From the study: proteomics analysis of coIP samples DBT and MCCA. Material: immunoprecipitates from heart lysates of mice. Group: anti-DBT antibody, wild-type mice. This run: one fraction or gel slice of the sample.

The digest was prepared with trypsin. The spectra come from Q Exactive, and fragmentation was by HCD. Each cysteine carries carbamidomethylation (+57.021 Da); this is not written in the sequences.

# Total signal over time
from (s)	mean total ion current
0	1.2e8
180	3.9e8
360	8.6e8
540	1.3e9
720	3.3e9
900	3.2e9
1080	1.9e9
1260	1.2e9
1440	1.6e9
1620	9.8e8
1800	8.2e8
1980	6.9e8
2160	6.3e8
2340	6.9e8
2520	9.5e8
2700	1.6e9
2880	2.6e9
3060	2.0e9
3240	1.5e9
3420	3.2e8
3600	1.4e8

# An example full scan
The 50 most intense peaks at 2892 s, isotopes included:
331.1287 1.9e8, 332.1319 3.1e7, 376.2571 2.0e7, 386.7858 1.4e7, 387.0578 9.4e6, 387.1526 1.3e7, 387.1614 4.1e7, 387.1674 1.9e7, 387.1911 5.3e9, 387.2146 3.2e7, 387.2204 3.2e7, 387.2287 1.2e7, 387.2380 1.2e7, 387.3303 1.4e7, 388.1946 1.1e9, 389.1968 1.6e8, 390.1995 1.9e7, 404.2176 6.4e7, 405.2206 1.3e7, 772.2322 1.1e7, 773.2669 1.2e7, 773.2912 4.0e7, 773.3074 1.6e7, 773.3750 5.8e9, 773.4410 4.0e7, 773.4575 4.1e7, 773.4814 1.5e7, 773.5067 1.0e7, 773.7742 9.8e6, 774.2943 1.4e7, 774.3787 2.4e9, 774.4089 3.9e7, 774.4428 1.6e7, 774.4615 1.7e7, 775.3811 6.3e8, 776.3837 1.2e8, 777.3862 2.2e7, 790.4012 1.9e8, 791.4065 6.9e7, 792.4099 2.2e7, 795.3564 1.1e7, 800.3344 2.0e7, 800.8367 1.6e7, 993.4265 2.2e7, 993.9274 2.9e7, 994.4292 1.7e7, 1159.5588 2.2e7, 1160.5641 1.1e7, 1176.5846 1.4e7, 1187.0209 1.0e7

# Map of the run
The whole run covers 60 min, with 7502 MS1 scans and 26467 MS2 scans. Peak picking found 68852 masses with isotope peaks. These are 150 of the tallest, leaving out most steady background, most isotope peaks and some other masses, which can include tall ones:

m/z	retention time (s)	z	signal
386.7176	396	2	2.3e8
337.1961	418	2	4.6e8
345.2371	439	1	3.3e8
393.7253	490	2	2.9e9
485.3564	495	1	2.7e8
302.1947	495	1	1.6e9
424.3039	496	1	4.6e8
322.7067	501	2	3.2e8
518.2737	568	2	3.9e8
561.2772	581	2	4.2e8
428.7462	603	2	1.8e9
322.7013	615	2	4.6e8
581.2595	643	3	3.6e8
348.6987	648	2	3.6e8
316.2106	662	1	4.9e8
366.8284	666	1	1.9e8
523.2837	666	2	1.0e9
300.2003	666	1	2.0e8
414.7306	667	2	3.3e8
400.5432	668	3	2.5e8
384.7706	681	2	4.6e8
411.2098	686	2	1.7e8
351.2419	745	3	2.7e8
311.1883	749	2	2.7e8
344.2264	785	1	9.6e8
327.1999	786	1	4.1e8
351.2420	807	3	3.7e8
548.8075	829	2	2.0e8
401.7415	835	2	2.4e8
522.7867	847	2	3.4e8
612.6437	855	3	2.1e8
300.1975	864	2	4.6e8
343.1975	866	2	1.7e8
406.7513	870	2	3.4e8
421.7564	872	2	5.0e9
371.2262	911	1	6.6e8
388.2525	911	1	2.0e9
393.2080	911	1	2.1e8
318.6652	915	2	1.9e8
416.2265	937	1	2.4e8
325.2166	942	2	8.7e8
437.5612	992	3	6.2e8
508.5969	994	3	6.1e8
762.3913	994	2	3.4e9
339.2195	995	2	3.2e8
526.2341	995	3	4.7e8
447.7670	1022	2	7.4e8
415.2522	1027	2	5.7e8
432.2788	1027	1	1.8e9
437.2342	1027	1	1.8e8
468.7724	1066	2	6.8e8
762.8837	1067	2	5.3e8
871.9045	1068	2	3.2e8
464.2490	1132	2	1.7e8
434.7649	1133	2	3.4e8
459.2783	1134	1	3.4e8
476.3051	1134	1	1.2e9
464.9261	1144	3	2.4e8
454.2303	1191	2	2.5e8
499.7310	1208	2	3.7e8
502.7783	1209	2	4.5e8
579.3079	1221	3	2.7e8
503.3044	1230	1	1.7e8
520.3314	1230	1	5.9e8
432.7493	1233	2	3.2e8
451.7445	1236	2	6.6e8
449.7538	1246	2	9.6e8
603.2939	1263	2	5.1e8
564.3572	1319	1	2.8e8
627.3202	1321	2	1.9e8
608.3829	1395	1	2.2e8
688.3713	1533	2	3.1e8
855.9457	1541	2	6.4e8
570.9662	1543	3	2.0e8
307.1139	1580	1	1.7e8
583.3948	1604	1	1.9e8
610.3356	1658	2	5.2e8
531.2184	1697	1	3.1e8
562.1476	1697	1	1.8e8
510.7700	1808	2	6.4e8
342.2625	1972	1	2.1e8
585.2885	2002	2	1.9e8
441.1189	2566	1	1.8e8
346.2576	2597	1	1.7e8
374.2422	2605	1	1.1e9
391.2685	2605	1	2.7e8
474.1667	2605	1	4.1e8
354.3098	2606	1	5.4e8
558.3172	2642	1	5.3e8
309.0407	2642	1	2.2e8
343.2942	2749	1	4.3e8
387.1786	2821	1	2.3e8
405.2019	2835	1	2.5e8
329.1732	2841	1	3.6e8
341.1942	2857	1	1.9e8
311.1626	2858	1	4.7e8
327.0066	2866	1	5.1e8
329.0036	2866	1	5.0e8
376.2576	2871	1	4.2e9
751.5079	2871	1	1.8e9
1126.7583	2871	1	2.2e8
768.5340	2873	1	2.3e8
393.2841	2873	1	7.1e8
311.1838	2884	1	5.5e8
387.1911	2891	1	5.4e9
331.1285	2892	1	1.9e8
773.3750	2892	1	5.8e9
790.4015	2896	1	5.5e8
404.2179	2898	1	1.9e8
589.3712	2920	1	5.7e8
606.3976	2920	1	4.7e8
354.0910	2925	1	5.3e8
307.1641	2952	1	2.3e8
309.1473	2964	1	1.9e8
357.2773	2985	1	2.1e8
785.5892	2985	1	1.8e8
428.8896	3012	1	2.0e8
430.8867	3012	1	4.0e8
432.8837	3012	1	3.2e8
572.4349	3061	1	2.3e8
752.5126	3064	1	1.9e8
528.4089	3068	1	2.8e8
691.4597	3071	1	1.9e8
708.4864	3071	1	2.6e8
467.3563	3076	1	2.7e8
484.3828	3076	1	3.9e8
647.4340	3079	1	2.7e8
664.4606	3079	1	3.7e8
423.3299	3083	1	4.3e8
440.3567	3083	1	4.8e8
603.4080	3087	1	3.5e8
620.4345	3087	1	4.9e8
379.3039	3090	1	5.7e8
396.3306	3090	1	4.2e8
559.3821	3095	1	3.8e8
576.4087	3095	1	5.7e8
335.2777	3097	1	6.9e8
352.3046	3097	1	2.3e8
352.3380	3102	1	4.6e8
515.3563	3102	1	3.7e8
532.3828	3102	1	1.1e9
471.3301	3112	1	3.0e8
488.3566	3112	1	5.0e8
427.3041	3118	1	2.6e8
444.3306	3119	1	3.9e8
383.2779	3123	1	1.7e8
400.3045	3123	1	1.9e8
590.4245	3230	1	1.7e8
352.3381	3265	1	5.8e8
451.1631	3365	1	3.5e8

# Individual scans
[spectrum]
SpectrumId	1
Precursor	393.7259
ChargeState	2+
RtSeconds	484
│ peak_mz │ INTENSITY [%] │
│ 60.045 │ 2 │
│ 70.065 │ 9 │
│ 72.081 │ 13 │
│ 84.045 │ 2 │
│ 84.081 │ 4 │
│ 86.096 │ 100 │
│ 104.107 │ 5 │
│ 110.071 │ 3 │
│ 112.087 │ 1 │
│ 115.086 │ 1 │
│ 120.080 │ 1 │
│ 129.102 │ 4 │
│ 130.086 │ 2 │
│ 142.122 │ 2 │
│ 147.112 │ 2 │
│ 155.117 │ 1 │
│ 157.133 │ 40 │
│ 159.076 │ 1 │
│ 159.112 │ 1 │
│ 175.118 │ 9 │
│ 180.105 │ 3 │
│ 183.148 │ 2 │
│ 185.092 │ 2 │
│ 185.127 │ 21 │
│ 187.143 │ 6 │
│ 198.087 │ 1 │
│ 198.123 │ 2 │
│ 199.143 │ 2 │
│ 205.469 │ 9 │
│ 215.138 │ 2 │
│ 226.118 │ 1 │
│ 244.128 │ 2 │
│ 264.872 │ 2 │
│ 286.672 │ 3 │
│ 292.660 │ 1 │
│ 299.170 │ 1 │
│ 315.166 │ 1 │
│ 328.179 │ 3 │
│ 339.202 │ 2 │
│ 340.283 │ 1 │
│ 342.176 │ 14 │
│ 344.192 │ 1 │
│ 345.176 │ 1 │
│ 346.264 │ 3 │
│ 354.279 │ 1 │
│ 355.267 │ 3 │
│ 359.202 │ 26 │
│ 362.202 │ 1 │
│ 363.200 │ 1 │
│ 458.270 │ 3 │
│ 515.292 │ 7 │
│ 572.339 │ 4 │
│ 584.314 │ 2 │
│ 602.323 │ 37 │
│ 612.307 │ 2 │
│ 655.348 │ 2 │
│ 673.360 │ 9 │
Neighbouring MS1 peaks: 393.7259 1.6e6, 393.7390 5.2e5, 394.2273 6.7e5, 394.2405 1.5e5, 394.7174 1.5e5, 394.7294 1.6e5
Peak annotations:
175.118: y1
359.202: y3
458.270: y4
515.292: y5
602.323: y6
673.360: y7
185.127: b2
342.176: y3-NH3
584.314: y6-H2O
292.660: y6-H2O²⁺
655.348: y7-H2O
328.179: y7-H2O²⁺
157.133: a2
159.076: internal AS
185.092: internal PS
226.118: internal SGV-H2O
244.128: internal SGV
315.166: internal ASGV
60.045: S immonium
70.065: P immonium
72.081: V immonium
86.096: L/I immonium
112.087: R-NH3 immonium
Best candidate: LASGVPSR
Match confidence: secure, 99%

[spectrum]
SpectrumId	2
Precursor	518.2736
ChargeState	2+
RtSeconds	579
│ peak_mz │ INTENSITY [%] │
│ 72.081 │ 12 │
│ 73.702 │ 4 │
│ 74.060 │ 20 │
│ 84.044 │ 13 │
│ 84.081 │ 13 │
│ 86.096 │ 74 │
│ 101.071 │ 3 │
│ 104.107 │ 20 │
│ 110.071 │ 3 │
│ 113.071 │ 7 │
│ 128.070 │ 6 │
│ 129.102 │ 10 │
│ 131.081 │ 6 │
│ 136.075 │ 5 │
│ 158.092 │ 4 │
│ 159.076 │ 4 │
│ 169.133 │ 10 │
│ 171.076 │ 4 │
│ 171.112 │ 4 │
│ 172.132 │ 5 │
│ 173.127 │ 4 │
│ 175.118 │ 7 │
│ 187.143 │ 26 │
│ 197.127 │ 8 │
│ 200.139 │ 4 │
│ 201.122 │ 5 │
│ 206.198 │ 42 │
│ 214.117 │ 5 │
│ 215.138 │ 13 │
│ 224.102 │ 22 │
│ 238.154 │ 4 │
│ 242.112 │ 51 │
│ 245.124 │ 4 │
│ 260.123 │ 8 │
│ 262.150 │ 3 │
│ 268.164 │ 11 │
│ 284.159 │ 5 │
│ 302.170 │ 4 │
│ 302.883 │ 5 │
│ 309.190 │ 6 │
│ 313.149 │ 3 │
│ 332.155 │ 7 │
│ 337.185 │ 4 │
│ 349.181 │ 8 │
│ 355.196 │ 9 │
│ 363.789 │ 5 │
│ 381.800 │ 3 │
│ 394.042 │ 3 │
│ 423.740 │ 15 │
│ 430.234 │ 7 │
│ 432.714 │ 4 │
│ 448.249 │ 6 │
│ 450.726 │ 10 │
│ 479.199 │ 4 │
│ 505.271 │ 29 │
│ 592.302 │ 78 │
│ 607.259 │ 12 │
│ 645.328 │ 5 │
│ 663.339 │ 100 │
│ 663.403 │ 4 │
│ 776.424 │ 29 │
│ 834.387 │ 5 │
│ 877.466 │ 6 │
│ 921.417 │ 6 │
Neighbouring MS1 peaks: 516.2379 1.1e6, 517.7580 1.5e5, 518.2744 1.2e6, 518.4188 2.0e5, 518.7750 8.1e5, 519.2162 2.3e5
Peak annotations:
175.118: y1
262.150: y2
349.181: y3
448.249: y4
505.271: y5
592.302: y6
663.339: y7
776.424: y8
877.466: y9
159.076: b2
260.123: b3
158.092: y1-NH3
245.124: y2-NH3
332.155: y3-NH3
645.328: y7-H2O
242.112: b3-H2O
355.196: b4-H2O
131.081: a2
187.143: internal TL-CO
197.127: internal TL-H2O
215.138: internal TL
284.159: internal STL-H2O
302.170: internal STL
72.081: V immonium
74.060: T immonium
86.096: L/I immonium
Best candidate: ASTLASGVSSR
Match confidence: secure, 99%

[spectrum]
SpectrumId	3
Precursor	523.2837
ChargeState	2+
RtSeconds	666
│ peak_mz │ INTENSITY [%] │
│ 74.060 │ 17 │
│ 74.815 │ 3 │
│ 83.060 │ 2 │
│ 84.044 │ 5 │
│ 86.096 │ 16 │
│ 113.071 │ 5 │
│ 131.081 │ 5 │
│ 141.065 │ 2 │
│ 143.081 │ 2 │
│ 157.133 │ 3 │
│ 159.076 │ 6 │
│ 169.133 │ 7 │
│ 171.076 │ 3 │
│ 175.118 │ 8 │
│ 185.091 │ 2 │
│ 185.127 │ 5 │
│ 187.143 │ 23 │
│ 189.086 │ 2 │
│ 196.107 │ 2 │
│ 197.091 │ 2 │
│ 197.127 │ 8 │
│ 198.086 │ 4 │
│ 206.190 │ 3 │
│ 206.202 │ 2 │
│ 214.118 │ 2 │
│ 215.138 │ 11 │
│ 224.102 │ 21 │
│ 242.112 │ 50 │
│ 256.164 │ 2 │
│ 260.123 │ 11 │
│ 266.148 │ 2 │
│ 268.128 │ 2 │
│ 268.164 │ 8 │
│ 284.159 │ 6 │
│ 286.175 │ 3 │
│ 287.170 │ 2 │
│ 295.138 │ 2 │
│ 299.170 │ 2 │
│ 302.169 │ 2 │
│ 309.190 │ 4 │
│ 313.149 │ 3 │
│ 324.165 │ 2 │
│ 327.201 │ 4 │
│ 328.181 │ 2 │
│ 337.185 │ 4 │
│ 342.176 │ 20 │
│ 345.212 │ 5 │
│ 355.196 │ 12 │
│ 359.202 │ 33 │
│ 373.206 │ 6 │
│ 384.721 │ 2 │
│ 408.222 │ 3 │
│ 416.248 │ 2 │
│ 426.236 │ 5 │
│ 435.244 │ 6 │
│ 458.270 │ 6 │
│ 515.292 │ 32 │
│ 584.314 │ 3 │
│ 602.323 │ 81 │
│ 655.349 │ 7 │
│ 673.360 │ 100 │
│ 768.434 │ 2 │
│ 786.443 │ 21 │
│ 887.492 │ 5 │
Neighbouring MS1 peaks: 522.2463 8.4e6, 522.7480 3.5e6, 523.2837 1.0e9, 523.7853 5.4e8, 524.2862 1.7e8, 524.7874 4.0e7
Compared with scan 1, the neutral mass is about 259.12 Da heavier. The peaks in common include that scan's y1, y3, y4, y5, y6 and y7.
Peak annotations:
175.118: y1
359.202: y3
458.270: y4
515.292: y5
602.323: y6
673.360: y7
337.185: y7²⁺
786.443: y8
887.492: y9
159.076: b2
260.123: b3
373.206: b4
342.176: y3-NH3
584.314: y6-H2O
655.349: y7-H2O
328.181: y7-H2O²⁺
768.434: y8-H2O
384.721: y8-H2O²⁺
435.244: y9-H2O²⁺
141.065: b2-H2O
242.112: b3-H2O
355.196: b4-H2O
426.236: b5-H2O
131.081: a2
345.212: a4
157.133: internal LA-CO
169.133: internal VP-CO
171.076: internal ST-H2O
185.091: internal PS
185.127: internal LA
187.143: internal TL-CO
189.086: internal ST
197.127: internal VP
215.138: internal TL
266.148: internal VPS-H2O
268.164: internal TLA-H2O
284.159: internal VPS
286.175: internal TLA
302.169: internal STL
74.060: T immonium
86.096: L/I immonium
Best candidate: ASTLASGVPSR
Match confidence: secure, 99%

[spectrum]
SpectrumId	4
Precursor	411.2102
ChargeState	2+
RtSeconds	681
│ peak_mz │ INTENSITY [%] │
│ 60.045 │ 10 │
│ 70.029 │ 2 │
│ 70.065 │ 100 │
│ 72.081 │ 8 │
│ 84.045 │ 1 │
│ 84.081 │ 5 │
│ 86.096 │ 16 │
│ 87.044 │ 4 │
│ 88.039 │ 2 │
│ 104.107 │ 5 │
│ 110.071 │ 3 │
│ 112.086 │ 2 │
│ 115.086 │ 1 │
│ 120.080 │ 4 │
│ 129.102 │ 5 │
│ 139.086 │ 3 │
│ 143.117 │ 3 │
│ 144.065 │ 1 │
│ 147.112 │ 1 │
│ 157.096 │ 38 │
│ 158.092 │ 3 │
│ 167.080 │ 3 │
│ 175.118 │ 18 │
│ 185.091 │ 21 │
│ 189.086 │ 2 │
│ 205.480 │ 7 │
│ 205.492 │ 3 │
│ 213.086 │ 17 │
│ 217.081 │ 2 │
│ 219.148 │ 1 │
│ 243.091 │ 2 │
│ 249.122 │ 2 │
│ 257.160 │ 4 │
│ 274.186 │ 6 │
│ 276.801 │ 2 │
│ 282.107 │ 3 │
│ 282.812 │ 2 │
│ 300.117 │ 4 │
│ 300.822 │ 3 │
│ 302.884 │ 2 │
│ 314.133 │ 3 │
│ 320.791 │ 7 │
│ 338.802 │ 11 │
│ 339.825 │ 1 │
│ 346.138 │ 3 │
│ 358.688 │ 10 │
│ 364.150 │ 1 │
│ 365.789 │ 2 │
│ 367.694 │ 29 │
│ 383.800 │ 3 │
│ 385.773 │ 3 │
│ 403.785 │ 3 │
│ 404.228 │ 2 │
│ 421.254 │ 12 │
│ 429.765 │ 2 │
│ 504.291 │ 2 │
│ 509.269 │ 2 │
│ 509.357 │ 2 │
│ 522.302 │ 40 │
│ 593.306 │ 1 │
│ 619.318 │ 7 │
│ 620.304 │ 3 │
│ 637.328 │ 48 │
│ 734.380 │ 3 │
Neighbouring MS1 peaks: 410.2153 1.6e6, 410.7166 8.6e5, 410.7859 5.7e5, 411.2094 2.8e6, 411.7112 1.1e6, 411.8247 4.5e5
Peak annotations:
175.118: y1
274.186: y2
421.254: y3
522.302: y4
637.328: y5
734.380: y6
367.694: y6²⁺
185.091: b2
300.117: b3
158.092: y1-NH3
257.160: y2-NH3
404.228: y3-NH3
504.291: y4-H2O
619.318: y5-H2O
620.304: y5-NH3
358.688: y6-H2O²⁺
167.080: b2-H2O
282.107: b3-H2O
60.045: a1
157.096: a2
189.086: internal DT-CO
213.086: internal PD
217.081: internal DT
249.122: internal TF
314.133: internal PDT
346.138: internal DTF-H2O
364.150: internal DTF
70.065: P immonium
72.081: V immonium
88.039: D immonium
112.086: R-NH3 immonium
120.080: F immonium
Best candidate: SPDTFVR
Match confidence: secure, 99%
Source protein: Electron transfer flavoprotein subunit alpha, mitochondrial (Etfa, Q99LC5)

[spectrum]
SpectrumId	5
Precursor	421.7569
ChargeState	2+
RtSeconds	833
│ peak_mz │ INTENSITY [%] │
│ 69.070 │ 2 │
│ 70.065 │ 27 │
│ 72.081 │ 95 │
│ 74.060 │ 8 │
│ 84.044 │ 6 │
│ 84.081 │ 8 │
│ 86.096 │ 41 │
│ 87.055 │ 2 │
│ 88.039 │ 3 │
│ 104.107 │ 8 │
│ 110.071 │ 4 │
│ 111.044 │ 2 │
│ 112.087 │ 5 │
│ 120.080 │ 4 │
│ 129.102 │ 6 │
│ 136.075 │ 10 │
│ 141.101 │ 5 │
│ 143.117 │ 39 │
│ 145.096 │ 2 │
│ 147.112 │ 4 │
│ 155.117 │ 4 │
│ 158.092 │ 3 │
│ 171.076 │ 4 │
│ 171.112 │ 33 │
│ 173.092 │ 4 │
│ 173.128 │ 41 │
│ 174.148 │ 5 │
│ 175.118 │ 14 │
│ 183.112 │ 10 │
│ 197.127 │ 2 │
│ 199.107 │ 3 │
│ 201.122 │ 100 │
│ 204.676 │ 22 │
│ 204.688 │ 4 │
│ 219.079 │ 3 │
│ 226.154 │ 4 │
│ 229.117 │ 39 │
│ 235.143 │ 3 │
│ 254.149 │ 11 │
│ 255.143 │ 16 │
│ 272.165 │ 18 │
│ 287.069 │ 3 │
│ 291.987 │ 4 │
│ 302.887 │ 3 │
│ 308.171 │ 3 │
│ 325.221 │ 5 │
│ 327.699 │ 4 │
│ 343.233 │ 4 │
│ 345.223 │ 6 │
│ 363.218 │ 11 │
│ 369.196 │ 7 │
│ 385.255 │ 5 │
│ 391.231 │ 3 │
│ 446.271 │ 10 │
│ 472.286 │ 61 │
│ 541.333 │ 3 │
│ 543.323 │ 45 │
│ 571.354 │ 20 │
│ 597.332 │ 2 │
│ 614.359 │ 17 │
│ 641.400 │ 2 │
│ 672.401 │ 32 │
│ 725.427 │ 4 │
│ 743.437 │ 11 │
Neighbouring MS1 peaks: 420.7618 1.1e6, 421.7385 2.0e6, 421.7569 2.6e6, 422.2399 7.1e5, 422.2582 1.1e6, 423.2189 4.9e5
Peak annotations:
175.118: y1
385.255: y3
472.286: y4
672.401: y6
743.437: y7
171.112: b2
158.092: y1-NH3
255.143: y2-NH3
327.699: y6-H2O²⁺
725.427: y7-H2O
363.218: y7-H2O²⁺
254.149: b3-H2O
143.117: a2
145.096: internal AT-CO
173.092: internal AT
173.128: internal TV-CO
183.112: internal TV-H2O
201.122: internal TV
70.065: P immonium
72.081: V immonium
74.060: T immonium
86.096: L/I immonium
112.087: R-NH3 immonium
Best candidate: VATVSLPR
Match confidence: secure, 99%
Source protein: Trypsin (P00761, Sus scrofa), a common contaminant

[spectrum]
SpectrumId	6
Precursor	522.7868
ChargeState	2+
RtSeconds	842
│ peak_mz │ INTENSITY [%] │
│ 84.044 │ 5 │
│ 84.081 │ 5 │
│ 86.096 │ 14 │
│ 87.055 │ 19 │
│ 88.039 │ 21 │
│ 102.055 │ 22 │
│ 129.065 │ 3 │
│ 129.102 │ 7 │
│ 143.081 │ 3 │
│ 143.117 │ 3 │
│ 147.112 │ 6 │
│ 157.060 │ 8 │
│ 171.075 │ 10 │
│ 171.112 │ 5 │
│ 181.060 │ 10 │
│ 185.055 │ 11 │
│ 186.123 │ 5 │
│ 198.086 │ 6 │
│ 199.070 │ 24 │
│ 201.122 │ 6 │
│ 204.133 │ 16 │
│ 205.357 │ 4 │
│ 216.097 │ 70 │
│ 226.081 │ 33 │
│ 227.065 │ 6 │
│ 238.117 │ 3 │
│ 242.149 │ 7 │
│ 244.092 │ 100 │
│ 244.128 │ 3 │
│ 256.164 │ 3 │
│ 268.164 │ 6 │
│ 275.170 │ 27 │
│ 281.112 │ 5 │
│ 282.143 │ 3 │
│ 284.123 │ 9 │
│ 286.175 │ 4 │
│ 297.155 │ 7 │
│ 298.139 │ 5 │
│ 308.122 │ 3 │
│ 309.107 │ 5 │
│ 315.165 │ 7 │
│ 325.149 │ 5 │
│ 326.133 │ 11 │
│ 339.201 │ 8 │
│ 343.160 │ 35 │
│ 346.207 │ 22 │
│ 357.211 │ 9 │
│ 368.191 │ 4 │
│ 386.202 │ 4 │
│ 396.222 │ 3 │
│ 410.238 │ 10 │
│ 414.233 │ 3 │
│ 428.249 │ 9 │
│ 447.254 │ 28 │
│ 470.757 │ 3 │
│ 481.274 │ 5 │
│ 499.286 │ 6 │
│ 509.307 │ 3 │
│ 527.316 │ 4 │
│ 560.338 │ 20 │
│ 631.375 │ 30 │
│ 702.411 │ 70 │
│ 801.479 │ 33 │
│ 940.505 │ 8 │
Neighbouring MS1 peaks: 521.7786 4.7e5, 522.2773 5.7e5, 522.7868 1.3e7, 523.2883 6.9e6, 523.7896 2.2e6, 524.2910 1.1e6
Peak annotations:
147.112: y1
204.133: y2
275.170: y3
346.207: y4
447.254: y5
560.338: y6
631.375: y7
702.411: y8
801.479: y9
244.092: b2
343.160: b3
129.102: y1-H2O
186.123: y2-H2O
226.081: b2-H2O
227.065: b2-NH3
325.149: b3-H2O
326.133: b3-NH3
87.055: a1
216.097: a2
315.165: a3
129.065: internal AG
143.081: internal AA
143.117: internal VA-CO
171.112: internal VA
242.149: internal VAA
244.128: internal TAA
256.164: internal AAL
268.164: internal ALT-H2O
286.175: internal ALT
357.211: internal AALT
84.044: E-H2O immonium
84.081: K-NH3 immonium
86.096: L/I immonium
102.055: E immonium
Best candidate: NEVAALTAAGK
Match confidence: secure, 99%
Source protein: ATP synthase F(1) complex subunit gamma, mitochondrial (Atp5f1c, Q91VR2)

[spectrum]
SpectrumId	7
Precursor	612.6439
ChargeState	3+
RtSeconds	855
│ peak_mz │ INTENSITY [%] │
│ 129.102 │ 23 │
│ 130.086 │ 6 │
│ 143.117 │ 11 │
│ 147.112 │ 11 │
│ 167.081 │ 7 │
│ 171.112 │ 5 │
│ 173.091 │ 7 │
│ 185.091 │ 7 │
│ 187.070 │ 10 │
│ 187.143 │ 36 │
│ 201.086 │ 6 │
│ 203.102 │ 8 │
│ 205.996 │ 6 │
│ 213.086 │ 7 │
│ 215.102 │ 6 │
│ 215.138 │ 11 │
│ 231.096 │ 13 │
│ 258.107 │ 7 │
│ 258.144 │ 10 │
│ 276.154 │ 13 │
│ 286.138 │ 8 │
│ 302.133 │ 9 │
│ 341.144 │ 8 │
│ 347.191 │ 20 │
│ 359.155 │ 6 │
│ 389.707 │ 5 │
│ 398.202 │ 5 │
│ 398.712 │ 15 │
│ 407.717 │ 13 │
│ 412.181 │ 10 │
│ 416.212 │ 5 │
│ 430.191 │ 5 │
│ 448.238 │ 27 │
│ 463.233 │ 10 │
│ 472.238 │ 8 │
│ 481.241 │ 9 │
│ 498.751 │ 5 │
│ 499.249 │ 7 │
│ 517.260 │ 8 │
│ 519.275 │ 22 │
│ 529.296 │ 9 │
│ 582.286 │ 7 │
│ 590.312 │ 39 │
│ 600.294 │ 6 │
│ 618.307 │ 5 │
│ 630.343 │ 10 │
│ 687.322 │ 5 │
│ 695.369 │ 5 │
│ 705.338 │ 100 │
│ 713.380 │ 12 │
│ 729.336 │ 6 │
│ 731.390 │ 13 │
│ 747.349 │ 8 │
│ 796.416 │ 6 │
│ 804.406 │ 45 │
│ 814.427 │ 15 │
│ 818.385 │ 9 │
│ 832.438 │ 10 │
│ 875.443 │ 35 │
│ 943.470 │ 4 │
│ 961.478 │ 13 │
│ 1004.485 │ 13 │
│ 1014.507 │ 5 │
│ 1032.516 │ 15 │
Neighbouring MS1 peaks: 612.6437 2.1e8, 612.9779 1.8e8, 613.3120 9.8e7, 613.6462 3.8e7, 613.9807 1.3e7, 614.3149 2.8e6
Peak annotations:
147.112: y1
276.154: y2
347.191: y3
448.238: y4
519.275: y5
590.312: y6
705.338: y7
804.406: y8
875.443: y9
1004.485: y10
747.349: y15²⁺
215.138: b2
529.296: b5
630.343: b6
731.390: b7
832.438: b8
961.478: b9
481.241: b9²⁺
1032.516: b10
129.102: y1-H2O
130.086: y1-NH3
258.144: y2-H2O
687.322: y7-H2O
713.380: b7-H2O
814.427: b8-H2O
407.717: b8-H2O²⁺
943.470: b9-H2O
472.238: b9-H2O²⁺
1014.507: b10-H2O
187.143: a2
143.117: internal AV-CO
171.112: internal AV
173.091: internal AT
185.091: internal TT-H2O
187.070: internal GE
201.086: internal EA
203.102: internal TT
213.086: internal ET-H2O
215.102: internal VD
231.096: internal ET
258.107: internal DAA
286.138: internal AVD
302.133: internal TEA
359.155: internal DAAT
416.212: internal KGET
Best candidate: TLKGETTTEAVDAATAEK
Match confidence: secure, 99%
Source protein: Immunoglobulin G-binding protein G (spg, P06654, Streptococcus sp.), a common contaminant

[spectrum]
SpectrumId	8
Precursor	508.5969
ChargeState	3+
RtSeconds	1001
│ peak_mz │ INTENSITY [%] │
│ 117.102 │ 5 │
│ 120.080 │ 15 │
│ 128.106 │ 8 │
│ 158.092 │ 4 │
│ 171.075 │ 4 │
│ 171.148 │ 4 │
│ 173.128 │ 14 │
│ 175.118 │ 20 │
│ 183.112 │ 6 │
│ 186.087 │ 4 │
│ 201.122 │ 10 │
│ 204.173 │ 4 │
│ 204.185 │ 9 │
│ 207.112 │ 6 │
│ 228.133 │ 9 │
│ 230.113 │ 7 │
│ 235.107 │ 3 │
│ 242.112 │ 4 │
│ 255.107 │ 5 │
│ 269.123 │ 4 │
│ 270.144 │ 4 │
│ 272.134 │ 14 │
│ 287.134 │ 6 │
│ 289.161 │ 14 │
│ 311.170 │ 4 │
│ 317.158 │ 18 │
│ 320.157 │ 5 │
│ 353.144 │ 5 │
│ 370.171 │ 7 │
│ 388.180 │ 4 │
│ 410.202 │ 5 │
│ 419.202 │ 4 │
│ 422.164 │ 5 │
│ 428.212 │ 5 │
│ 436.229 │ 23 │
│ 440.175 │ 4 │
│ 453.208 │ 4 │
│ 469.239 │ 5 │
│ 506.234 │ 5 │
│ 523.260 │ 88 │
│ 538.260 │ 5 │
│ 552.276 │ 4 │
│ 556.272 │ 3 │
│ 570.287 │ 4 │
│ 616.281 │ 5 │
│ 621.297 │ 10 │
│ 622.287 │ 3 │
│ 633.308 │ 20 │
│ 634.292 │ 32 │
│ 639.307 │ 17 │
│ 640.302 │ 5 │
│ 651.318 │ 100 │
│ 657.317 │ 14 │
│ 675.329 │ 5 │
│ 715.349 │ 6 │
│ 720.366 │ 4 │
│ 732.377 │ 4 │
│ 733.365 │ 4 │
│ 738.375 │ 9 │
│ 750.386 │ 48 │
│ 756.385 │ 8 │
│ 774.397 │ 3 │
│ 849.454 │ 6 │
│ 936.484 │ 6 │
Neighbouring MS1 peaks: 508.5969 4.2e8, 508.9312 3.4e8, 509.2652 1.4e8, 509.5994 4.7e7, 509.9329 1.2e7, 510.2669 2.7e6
Peak annotations:
175.118: y1
289.161: y2
436.229: y3
523.260: y4
651.318: y5
750.386: y6
849.454: y7
936.484: y8
201.122: b2
675.329: b7
774.397: b8
158.092: y1-NH3
272.134: y2-NH3
419.202: y3-NH3
506.234: y4-NH3
633.308: y5-H2O
634.292: y5-NH3
317.158: y5-H2O²⁺
732.377: y6-H2O
733.365: y6-NH3
183.112: b2-H2O
311.170: b3-H2O
469.239: b5-H2O
570.287: b6-H2O
657.317: b7-H2O
756.385: b8-H2O
173.128: a2
186.087: internal QG
207.112: internal SF-CO
228.133: internal VQ
230.113: internal TQ
235.107: internal SF
269.123: internal TQG-H2O
287.134: internal TQG
388.180: internal TQGT
120.080: F immonium
Best candidate: VTQGTTSVVQSFNR
Match confidence: secure, 99%

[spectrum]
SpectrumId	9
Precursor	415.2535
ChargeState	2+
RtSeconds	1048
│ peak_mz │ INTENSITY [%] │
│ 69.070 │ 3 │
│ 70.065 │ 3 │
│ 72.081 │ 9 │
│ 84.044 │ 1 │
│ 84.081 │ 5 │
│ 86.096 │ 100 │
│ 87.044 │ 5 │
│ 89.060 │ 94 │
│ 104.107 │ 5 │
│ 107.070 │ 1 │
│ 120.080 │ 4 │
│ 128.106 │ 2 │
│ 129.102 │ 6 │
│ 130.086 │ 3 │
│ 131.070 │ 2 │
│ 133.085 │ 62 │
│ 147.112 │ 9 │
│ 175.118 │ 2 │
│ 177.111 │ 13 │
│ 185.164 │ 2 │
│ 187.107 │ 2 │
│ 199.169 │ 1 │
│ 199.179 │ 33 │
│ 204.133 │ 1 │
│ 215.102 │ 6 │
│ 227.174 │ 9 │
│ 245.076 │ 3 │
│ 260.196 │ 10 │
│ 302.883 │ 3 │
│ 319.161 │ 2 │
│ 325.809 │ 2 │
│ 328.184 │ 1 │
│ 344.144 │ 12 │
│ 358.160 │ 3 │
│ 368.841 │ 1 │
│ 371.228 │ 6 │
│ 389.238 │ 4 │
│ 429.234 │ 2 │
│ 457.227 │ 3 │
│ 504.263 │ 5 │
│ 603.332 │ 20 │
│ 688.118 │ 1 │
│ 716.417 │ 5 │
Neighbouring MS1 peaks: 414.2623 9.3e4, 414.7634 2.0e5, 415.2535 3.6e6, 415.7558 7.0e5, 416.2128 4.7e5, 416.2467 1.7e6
Peak annotations:
147.112: y1
260.196: y2
389.238: y3
504.263: y4
603.332: y5
716.417: y6
227.174: b2
129.102: y1-H2O
130.086: y1-NH3
371.228: y3-H2O
199.179: a2
187.107: internal VD-CO
215.102: internal VD
245.076: internal DE
328.184: internal IVD
344.144: internal VDE
358.160: internal DEL
457.227: internal IVDE
72.081: V immonium
84.044: E-H2O immonium
84.081: K-NH3 immonium
86.096: L/I immonium
Best candidate: IIVDELK
Match confidence: secure, 99%
Source protein: Small ribosomal subunit protein RACK1 (Rack1, P68040) (or a close relative)

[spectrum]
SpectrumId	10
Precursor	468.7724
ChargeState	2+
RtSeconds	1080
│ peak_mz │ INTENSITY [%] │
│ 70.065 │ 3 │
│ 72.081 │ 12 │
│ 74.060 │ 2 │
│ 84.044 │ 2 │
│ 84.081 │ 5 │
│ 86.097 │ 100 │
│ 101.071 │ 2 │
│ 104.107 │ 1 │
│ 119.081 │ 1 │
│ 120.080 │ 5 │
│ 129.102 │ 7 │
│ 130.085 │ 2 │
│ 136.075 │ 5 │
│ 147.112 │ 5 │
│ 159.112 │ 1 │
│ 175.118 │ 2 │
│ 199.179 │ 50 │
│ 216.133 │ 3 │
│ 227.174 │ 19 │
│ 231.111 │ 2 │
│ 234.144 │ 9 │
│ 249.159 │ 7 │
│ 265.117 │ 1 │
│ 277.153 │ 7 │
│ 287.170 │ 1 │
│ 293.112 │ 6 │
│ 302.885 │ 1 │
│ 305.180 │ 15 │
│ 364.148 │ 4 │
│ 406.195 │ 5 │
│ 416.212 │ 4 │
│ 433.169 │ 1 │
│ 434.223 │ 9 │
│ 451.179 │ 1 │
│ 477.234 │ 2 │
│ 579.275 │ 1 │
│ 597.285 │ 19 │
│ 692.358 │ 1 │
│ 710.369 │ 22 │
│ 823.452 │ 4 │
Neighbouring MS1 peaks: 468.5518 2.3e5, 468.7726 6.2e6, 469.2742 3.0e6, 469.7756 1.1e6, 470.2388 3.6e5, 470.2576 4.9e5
Peak annotations:
147.112: y1
234.144: y2
434.223: y4
710.369: y6
823.452: y7
227.174: b2
129.102: y1-H2O
130.085: y1-NH3
216.133: y2-H2O
416.212: y4-H2O
692.358: y6-H2O
199.179: a2
249.159: internal IY-CO
277.153: internal IY
477.234: internal YIAQ(+0.98)
84.081: K-NH3 immonium
86.097: L/I immonium
136.075: Y immonium
Best candidate: LIYIAQ(+0.98)SK
Match confidence: favoured, 80%
Could also be: LIIYAQ(+0.98)SK - outside chance, 10%; LIYIQ(+0.98)ASK - outside chance, 5%
The peaks leave doubt about the order of one residue pair.
Source protein: Transient receptor potential cation channel subfamily M member 8 (Trpm8, Q8R4D5), if the peptide is right

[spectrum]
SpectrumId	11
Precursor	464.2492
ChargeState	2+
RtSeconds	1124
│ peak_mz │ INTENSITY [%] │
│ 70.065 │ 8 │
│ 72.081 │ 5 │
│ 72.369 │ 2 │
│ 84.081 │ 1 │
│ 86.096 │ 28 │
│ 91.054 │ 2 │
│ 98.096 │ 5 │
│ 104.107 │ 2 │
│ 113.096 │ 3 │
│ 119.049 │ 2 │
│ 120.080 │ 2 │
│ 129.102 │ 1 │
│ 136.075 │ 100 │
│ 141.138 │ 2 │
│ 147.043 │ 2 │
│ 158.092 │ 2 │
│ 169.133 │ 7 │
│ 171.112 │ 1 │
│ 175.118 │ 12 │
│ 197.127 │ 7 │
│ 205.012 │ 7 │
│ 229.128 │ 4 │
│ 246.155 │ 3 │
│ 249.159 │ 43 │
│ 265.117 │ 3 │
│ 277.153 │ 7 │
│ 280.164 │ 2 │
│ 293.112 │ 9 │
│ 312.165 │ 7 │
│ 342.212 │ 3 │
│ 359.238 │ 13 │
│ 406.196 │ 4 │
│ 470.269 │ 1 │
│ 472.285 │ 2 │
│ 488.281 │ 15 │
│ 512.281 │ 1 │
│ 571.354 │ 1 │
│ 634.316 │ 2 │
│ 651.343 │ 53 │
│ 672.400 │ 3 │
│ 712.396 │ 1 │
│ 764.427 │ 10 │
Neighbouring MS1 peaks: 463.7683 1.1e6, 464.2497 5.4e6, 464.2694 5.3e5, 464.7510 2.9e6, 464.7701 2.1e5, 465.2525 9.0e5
Peak annotations:
175.118: y1
246.155: y2
359.238: y3
488.281: y4
651.343: y5
764.427: y6
277.153: b2
158.092: y1-NH3
229.128: y2-NH3
342.212: y3-NH3
470.269: y4-H2O
634.316: y5-NH3
249.159: a2
265.117: internal YE-CO
293.112: internal YE
406.196: internal LYE
86.096: L/I immonium
136.075: Y immonium
Best candidate: YLYEIAR
Match confidence: secure, 99%
Source protein: Albumin (ALB, P02769, Bos taurus), a common contaminant

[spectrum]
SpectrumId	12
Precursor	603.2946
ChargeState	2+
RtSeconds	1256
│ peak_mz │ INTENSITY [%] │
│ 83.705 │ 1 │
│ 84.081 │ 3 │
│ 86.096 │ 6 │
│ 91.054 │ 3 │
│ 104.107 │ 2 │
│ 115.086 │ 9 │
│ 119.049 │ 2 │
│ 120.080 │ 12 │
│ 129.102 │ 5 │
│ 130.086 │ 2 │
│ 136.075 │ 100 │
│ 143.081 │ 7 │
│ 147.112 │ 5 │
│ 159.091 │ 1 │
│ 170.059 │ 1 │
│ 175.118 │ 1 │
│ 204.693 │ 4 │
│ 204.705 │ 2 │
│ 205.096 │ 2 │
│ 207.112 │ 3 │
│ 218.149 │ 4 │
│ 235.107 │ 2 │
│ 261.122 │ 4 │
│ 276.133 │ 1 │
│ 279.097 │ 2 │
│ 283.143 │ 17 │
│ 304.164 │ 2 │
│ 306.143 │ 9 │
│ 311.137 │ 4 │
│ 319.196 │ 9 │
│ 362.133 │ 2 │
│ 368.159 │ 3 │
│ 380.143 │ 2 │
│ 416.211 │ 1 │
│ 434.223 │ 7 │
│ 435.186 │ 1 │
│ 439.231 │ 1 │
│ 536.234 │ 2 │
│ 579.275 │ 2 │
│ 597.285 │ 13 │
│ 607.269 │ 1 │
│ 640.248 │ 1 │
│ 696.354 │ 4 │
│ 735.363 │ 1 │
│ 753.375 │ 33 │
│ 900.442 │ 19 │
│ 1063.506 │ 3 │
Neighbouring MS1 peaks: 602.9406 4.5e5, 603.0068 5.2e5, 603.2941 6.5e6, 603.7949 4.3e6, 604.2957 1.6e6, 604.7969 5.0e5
Peak annotations:
147.112: y1
218.149: y2
319.196: y3
434.223: y4
597.285: y5
696.354: y6
753.375: y7
900.442: y8
1063.506: y9
143.081: b2
306.143: b3
129.102: y1-H2O
130.086: y1-NH3
416.211: y4-H2O
579.275: y5-H2O
735.363: y7-H2O
115.086: a2
205.096: internal FG
207.112: internal AY-CO
235.107: internal AY
279.097: internal YD
283.143: internal YF-CO
304.164: internal FGV
311.137: internal YF
362.133: internal YDT-H2O
368.159: internal YFG
380.143: internal YDT
435.186: internal GVYD
84.081: K-NH3 immonium
120.080: F immonium
136.075: Y immonium
Best candidate: AAYFGVYDTAK
Match confidence: secure, 99%
Source protein: ADP/ATP translocase 1 (Slc25a4, P48962)

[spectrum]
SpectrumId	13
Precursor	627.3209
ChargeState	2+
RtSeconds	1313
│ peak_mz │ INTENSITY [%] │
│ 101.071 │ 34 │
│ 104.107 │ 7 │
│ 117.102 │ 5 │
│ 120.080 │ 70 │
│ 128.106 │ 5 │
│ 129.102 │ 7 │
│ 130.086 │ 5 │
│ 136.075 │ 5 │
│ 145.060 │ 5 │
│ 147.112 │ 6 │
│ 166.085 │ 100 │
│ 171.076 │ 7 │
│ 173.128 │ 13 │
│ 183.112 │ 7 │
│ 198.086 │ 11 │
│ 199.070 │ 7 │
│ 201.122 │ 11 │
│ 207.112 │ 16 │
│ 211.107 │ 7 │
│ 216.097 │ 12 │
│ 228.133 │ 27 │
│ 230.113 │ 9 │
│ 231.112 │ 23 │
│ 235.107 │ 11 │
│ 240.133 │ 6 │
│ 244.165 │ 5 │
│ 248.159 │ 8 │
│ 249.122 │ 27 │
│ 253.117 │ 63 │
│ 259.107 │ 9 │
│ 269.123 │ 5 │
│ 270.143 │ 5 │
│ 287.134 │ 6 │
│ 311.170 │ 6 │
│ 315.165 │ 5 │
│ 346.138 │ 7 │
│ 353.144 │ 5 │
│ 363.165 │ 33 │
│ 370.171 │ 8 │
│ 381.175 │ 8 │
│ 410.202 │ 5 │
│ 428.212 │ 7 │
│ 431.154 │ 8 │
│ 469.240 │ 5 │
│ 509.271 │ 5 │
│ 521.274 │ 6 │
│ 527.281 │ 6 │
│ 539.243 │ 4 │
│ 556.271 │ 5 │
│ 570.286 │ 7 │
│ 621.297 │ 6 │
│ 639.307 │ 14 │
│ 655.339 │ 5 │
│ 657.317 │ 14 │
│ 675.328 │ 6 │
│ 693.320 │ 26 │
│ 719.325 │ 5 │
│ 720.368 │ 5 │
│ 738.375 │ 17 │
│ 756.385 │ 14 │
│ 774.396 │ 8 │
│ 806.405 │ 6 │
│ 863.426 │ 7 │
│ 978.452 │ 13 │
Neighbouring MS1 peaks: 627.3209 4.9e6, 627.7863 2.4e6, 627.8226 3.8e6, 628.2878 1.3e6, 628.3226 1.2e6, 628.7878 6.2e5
Against scan 8, the neutral mass is about 270.14 Da lighter. Shared peaks include scan 8's b2, b7 and b8. Shifted by that mass: that scan's y3 to 166.085 (y1 here), y4 to 253.117 (y2 here), y5 to 381.175 (y3 here).
Peak annotations:
166.085: y1
253.117: y2
381.175: y3
201.122: b2
675.328: b7
774.396: b8
235.107: y2-H2O
363.165: y3-H2O
183.112: b2-H2O
311.170: b3-H2O
469.240: b5-H2O
570.286: b6-H2O
657.317: b7-H2O
756.385: b8-H2O
173.128: a2
198.086: internal QS-H2O
216.097: internal QS
228.133: internal VQ
230.113: internal TQ
269.123: internal TQG-H2O
287.134: internal TQG
315.165: internal VQS
101.071: Q immonium
120.080: F immonium
Best candidate: VTQGTTSVVQSF
Match confidence: secure, 99%

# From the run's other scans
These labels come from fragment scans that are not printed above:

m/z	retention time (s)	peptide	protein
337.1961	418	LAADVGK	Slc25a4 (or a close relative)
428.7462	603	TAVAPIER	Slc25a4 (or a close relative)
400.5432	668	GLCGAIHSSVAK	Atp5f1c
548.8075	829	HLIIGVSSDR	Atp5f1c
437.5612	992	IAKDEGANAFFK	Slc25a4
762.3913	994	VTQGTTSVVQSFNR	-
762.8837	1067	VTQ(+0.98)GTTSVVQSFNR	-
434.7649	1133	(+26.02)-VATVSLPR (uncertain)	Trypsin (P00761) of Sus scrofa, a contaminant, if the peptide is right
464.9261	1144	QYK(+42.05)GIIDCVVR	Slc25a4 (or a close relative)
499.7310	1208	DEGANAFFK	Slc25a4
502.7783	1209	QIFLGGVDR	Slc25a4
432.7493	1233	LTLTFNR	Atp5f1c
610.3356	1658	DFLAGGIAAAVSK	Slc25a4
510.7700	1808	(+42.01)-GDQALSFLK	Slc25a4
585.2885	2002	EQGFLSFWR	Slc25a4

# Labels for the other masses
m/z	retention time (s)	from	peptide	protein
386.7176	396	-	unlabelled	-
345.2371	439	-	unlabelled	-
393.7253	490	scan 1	LASGVPSR	-
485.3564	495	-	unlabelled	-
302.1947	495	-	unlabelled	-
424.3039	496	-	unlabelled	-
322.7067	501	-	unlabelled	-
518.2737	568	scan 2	ASTLASGVSSR	-
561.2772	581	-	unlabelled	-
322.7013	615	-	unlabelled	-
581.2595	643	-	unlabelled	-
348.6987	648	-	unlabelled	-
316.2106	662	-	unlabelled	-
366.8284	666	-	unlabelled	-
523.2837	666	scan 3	ASTLASGVPSR	-
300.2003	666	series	probably a PEG-type polymer or detergent, one of a series 44.026 Da apart in neutral mass	-
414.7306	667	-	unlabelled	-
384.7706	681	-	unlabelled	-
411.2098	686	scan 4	SPDTFVR	Etfa
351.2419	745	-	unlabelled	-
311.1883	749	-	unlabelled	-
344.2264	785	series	probably a PEG-type polymer or detergent, one of a series 44.026 Da apart in neutral mass	-
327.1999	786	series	probably a PEG-type polymer or detergent, one of a series 44.026 Da apart in neutral mass	-
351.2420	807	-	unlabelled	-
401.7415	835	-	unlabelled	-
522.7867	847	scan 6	NEVAALTAAGK	Atp5f1c
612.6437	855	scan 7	TLKGETTTEAVDAATAEK	spg of Streptococcus sp., a contaminant
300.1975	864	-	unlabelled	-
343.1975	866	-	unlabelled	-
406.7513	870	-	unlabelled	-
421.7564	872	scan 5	VATVSLPR	Trypsin (P00761) of Sus scrofa, a contaminant
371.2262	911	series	probably a PEG-type polymer or detergent, one of a series 44.026 Da apart in neutral mass	-
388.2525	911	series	probably a PEG-type polymer or detergent, one of a series 44.026 Da apart in neutral mass	-
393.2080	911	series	probably a PEG-type polymer or detergent, one of a series 44.026 Da apart in neutral mass	-
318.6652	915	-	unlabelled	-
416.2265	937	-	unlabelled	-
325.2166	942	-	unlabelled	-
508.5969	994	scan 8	VTQGTTSVVQSFNR	-
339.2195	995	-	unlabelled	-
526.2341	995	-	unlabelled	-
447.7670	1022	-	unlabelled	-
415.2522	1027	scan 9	IIVDELK	Rack1 (or a close relative)
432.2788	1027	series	probably a PEG-type polymer or detergent, one of a series 44.026 Da apart in neutral mass	-
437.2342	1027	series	probably a PEG-type polymer or detergent, one of a series 44.026 Da apart in neutral mass	-
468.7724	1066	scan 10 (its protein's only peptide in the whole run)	LIYIAQ(+0.98)SK (uncertain)	Trpm8, if the peptide is right (rests on one peptide)
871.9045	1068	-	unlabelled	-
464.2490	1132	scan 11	YLYEIAR	ALB of Bos taurus, a contaminant
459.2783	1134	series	probably a PEG-type polymer or detergent, one of a series 44.026 Da apart in neutral mass	-
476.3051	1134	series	probably a PEG-type polymer or detergent, one of a series 44.026 Da apart in neutral mass	-
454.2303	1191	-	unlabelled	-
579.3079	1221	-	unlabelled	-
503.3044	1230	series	probably a PEG-type polymer or detergent, one of a series 44.026 Da apart in neutral mass	-
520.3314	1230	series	probably a PEG-type polymer or detergent, one of a series 44.026 Da apart in neutral mass	-
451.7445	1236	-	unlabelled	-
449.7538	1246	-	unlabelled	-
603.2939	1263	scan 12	AAYFGVYDTAK	Slc25a4
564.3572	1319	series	probably a PEG-type polymer or detergent, one of a series 44.026 Da apart in neutral mass	-
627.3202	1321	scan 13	VTQGTTSVVQSF	-
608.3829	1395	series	probably a PEG-type polymer or detergent, one of a series 44.026 Da apart in neutral mass	-
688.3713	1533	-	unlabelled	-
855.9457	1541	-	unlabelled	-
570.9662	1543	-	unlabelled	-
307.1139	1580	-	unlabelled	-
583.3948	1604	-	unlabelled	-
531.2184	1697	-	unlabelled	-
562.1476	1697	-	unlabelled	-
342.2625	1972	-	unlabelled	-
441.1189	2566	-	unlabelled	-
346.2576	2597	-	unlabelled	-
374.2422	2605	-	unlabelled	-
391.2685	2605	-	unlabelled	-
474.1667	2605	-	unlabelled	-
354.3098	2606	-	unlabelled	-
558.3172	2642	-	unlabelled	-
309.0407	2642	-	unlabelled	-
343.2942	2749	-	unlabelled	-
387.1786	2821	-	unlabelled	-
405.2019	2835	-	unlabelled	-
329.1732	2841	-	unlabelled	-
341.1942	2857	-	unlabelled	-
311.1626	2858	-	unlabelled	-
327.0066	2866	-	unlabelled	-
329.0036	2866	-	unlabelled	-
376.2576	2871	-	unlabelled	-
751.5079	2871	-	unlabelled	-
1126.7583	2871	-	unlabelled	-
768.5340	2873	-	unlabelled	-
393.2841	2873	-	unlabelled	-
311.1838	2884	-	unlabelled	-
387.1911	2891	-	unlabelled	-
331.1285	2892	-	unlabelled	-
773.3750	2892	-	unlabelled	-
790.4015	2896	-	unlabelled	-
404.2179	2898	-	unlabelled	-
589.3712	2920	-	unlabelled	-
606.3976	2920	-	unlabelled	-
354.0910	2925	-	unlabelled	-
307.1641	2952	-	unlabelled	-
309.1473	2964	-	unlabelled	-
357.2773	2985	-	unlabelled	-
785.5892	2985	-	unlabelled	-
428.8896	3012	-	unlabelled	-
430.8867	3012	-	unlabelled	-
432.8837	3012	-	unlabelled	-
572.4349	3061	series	probably a PEG-type polymer or detergent, one of a series 44.026 Da apart in neutral mass	-
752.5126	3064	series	probably a PEG-type polymer or detergent, one of a series 44.026 Da apart in neutral mass	-
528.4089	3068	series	probably a PEG-type polymer or detergent, one of a series 44.026 Da apart in neutral mass	-
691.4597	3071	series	probably a PEG-type polymer or detergent, one of a series 44.026 Da apart in neutral mass	-
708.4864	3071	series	probably a PEG-type polymer or detergent, one of a series 44.026 Da apart in neutral mass	-
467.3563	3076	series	probably a PEG-type polymer or detergent, one of a series 44.026 Da apart in neutral mass	-
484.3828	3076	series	probably a PEG-type polymer or detergent, one of a series 44.026 Da apart in neutral mass	-
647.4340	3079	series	probably a PEG-type polymer or detergent, one of a series 44.026 Da apart in neutral mass	-
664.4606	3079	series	probably a PEG-type polymer or detergent, one of a series 44.026 Da apart in neutral mass	-
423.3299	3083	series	probably a PEG-type polymer or detergent, one of a series 44.026 Da apart in neutral mass	-
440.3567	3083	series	probably a PEG-type polymer or detergent, one of a series 44.026 Da apart in neutral mass	-
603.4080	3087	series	probably a PEG-type polymer or detergent, one of a series 44.026 Da apart in neutral mass	-
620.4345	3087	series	probably a PEG-type polymer or detergent, one of a series 44.026 Da apart in neutral mass	-
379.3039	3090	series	probably a PEG-type polymer or detergent, one of a series 44.026 Da apart in neutral mass	-
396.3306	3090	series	probably a PEG-type polymer or detergent, one of a series 44.026 Da apart in neutral mass	-
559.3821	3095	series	probably a PEG-type polymer or detergent, one of a series 44.026 Da apart in neutral mass	-
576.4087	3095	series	probably a PEG-type polymer or detergent, one of a series 44.026 Da apart in neutral mass	-
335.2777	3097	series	probably a PEG-type polymer or detergent, one of a series 44.026 Da apart in neutral mass	-
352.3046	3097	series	probably a PEG-type polymer or detergent, one of a series 44.026 Da apart in neutral mass	-
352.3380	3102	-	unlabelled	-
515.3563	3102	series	probably a PEG-type polymer or detergent, one of a series 44.026 Da apart in neutral mass	-
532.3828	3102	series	probably a PEG-type polymer or detergent, one of a series 44.026 Da apart in neutral mass	-
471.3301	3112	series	probably a PEG-type polymer or detergent, one of a series 44.026 Da apart in neutral mass	-
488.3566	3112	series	probably a PEG-type polymer or detergent, one of a series 44.026 Da apart in neutral mass	-
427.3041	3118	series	probably a PEG-type polymer or detergent, one of a series 44.026 Da apart in neutral mass	-
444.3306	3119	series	probably a PEG-type polymer or detergent, one of a series 44.026 Da apart in neutral mass	-
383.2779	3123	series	probably a PEG-type polymer or detergent, one of a series 44.026 Da apart in neutral mass	-
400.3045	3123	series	probably a PEG-type polymer or detergent, one of a series 44.026 Da apart in neutral mass	-
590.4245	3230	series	probably a PEG-type polymer or detergent, one of a series 44.026 Da apart in neutral mass	-
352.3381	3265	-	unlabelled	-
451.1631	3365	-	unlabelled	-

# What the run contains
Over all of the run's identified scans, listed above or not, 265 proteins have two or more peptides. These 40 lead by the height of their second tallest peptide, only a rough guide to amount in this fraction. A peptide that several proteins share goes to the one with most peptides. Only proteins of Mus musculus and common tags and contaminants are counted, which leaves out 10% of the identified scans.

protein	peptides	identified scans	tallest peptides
ADP/ATP translocase 1 (Slc25a4, P48962)	46	211	1.8e9 1.1e9 9.0e8
ATP synthase F(1) complex subunit gamma, mitochondrial (Atp5f1c, Q91VR2)	19	65	3.4e8 3.2e8 2.5e8
Albumin (ALB, P02769, Bos taurus), a common contaminant	51	121	2.6e8 2.1e8 1.7e8
Keratin, type I cytoskeletal 10 (KRT10, P13645, Homo sapiens), a common contaminant	40	88	1.6e8 1.3e8 1.1e8
Lipoamide acyltransferase component of branched-chain alpha-keto acid dehydrogenase complex, mitochondrial (Dbt, P53395)	31	104	1.3e8 1.1e8 8.3e7
Solute carrier family 25 member 3 (Slc25a3, Q8VEM8)	17	51	1.2e8 1.1e8 5.8e7
Keratin, type II cytoskeletal 1 (KRT1, P04264, Homo sapiens), a common contaminant	44	95	9.4e7 9.3e7 8.1e7
Electron transfer flavoprotein subunit alpha, mitochondrial (Etfa, Q99LC5)	21	50	1.7e8 8.7e7 6.7e7
Immunoglobulin G-binding protein G (spg, P06654, Streptococcus sp.), a common contaminant	20	48	2.1e8 8.6e7 3.7e7
Cytochrome b-c1 complex subunit Rieske, mitochondrial (Uqcrfs1, Q9CR68)	11	32	1.3e8 8.0e7 8.0e7
Glyceraldehyde-3-phosphate dehydrogenase (Gapdh, P16858)	22	52	9.0e7 6.6e7 5.1e7
Trypsin (P00761, Sus scrofa), a common contaminant	7	63	5.0e9 6.2e7 1.9e7
ADP/ATP translocase 2 (Slc25a5, P51881)	9	25	6.7e7 5.3e7 4.7e7
Titin (Ttn, A2ASS6)	4	5	6.4e7 5.3e7 2.5e6
Enoyl-CoA delta isomerase 1, mitochondrial (Eci1, P42125)	14	42	7.8e7 4.9e7 4.7e7
3-hydroxyacyl-CoA dehydrogenase type-2 (Hsd17b10, O08756)	16	41	1.3e8 4.8e7 4.2e7
Keratin, type II cytoskeletal 2 epidermal (KRT2, P35908, Homo sapiens), a common contaminant	30	47	4.8e7 3.9e7 3.2e7
D-beta-hydroxybutyrate dehydrogenase, mitochondrial (Bdh1, Q80XN0)	15	34	4.0e7 3.4e7 1.9e7
Mitochondrial carnitine/acylcarnitine carrier protein (Slc25a20, Q9Z2Z6)	16	24	4.1e7 3.4e7 3.4e7
Electron transfer flavoprotein subunit beta (Etfb, Q9DCW4)	15	35	3.6e7 3.2e7 2.9e7
Keratin, type I cytoskeletal 9 (KRT9, P35527, Homo sapiens), a common contaminant	27	40	4.4e7 2.9e7 1.3e7
Igk protein (Igk, Q58EU8)	20	34	8.7e7 2.9e7 1.8e7
Glutamine amidotransferase-like class 1 domain-containing protein 3, mitochondrial (Gatd3, Q9D172)	7	9	3.2e7 2.9e7 1.4e7
Myosin light chain 3 (Myl3, P09542)	11	18	2.9e7 2.4e7 1.2e7
Mitochondrial 2-oxoglutarate/malate carrier protein (Slc25a11, Q9CR62)	21	46	6.1e7 2.2e7 2.1e7
ATP synthase peripheral stalk subunit b, mitochondrial (Atp5pb, Q9CQQ7)	10	18	5.5e7 2.1e7 1.4e7
Small ribosomal subunit protein mS34 (Mrps34, Q9JIK9)	13	23	2.3e7 2.0e7 1.5e7
Protein NipSnap homolog 2 (Nipsnap2, O55126)	13	22	3.3e7 2.0e7 1.3e7
Four and a half LIM domains protein 2 (Fhl2, O70433)	15	17	2.1e7 2.0e7 3.8e6
Succinate dehydrogenase [ubiquinone] iron-sulfur subunit, mitochondrial (Sdhb, Q9CQA3)	12	18	2.4e7 1.8e7 1.1e7
Succinate--CoA ligase [ADP/GDP-forming] subunit alpha, mitochondrial (Suclg1, Q9WUM5)	12	27	2.1e7 1.5e7 1.4e7
Heterogeneous nuclear ribonucleoprotein H3 (Hnrnph3, D3Z3N4)	10	17	2.3e7 1.5e7 1.0e7
L-lactate dehydrogenase B chain (Ldhb, P16125)	11	16	1.6e7 1.5e7 1.0e7
GTP-binding nuclear protein Ran (Ran, P62827)	7	11	3.3e7 1.5e7 1.2e7
Complement C1q subcomponent subunit B (C1qb, P14106)	5	7	3.0e7 1.4e7 1.1e7
Enoyl-CoA hydratase, mitochondrial (Echs1, Q8BH95)	9	15	2.1e7 1.2e7 8.6e6
Heat shock protein beta-1 (Hspb1, P14602)	11	19	1.1e7 1.1e7 1.0e7
Triosephosphate isomerase (Tpi1, P17751)	14	18	1.6e7 1.1e7 1.0e7
Large ribosomal subunit protein eL19 (Rpl19, P84099)	6	9	1.3e7 1.1e7 2.9e6
Small ribosomal subunit protein uS3 (Rps3, P62908)	15	18	1.1e7 1.0e7 4.6e6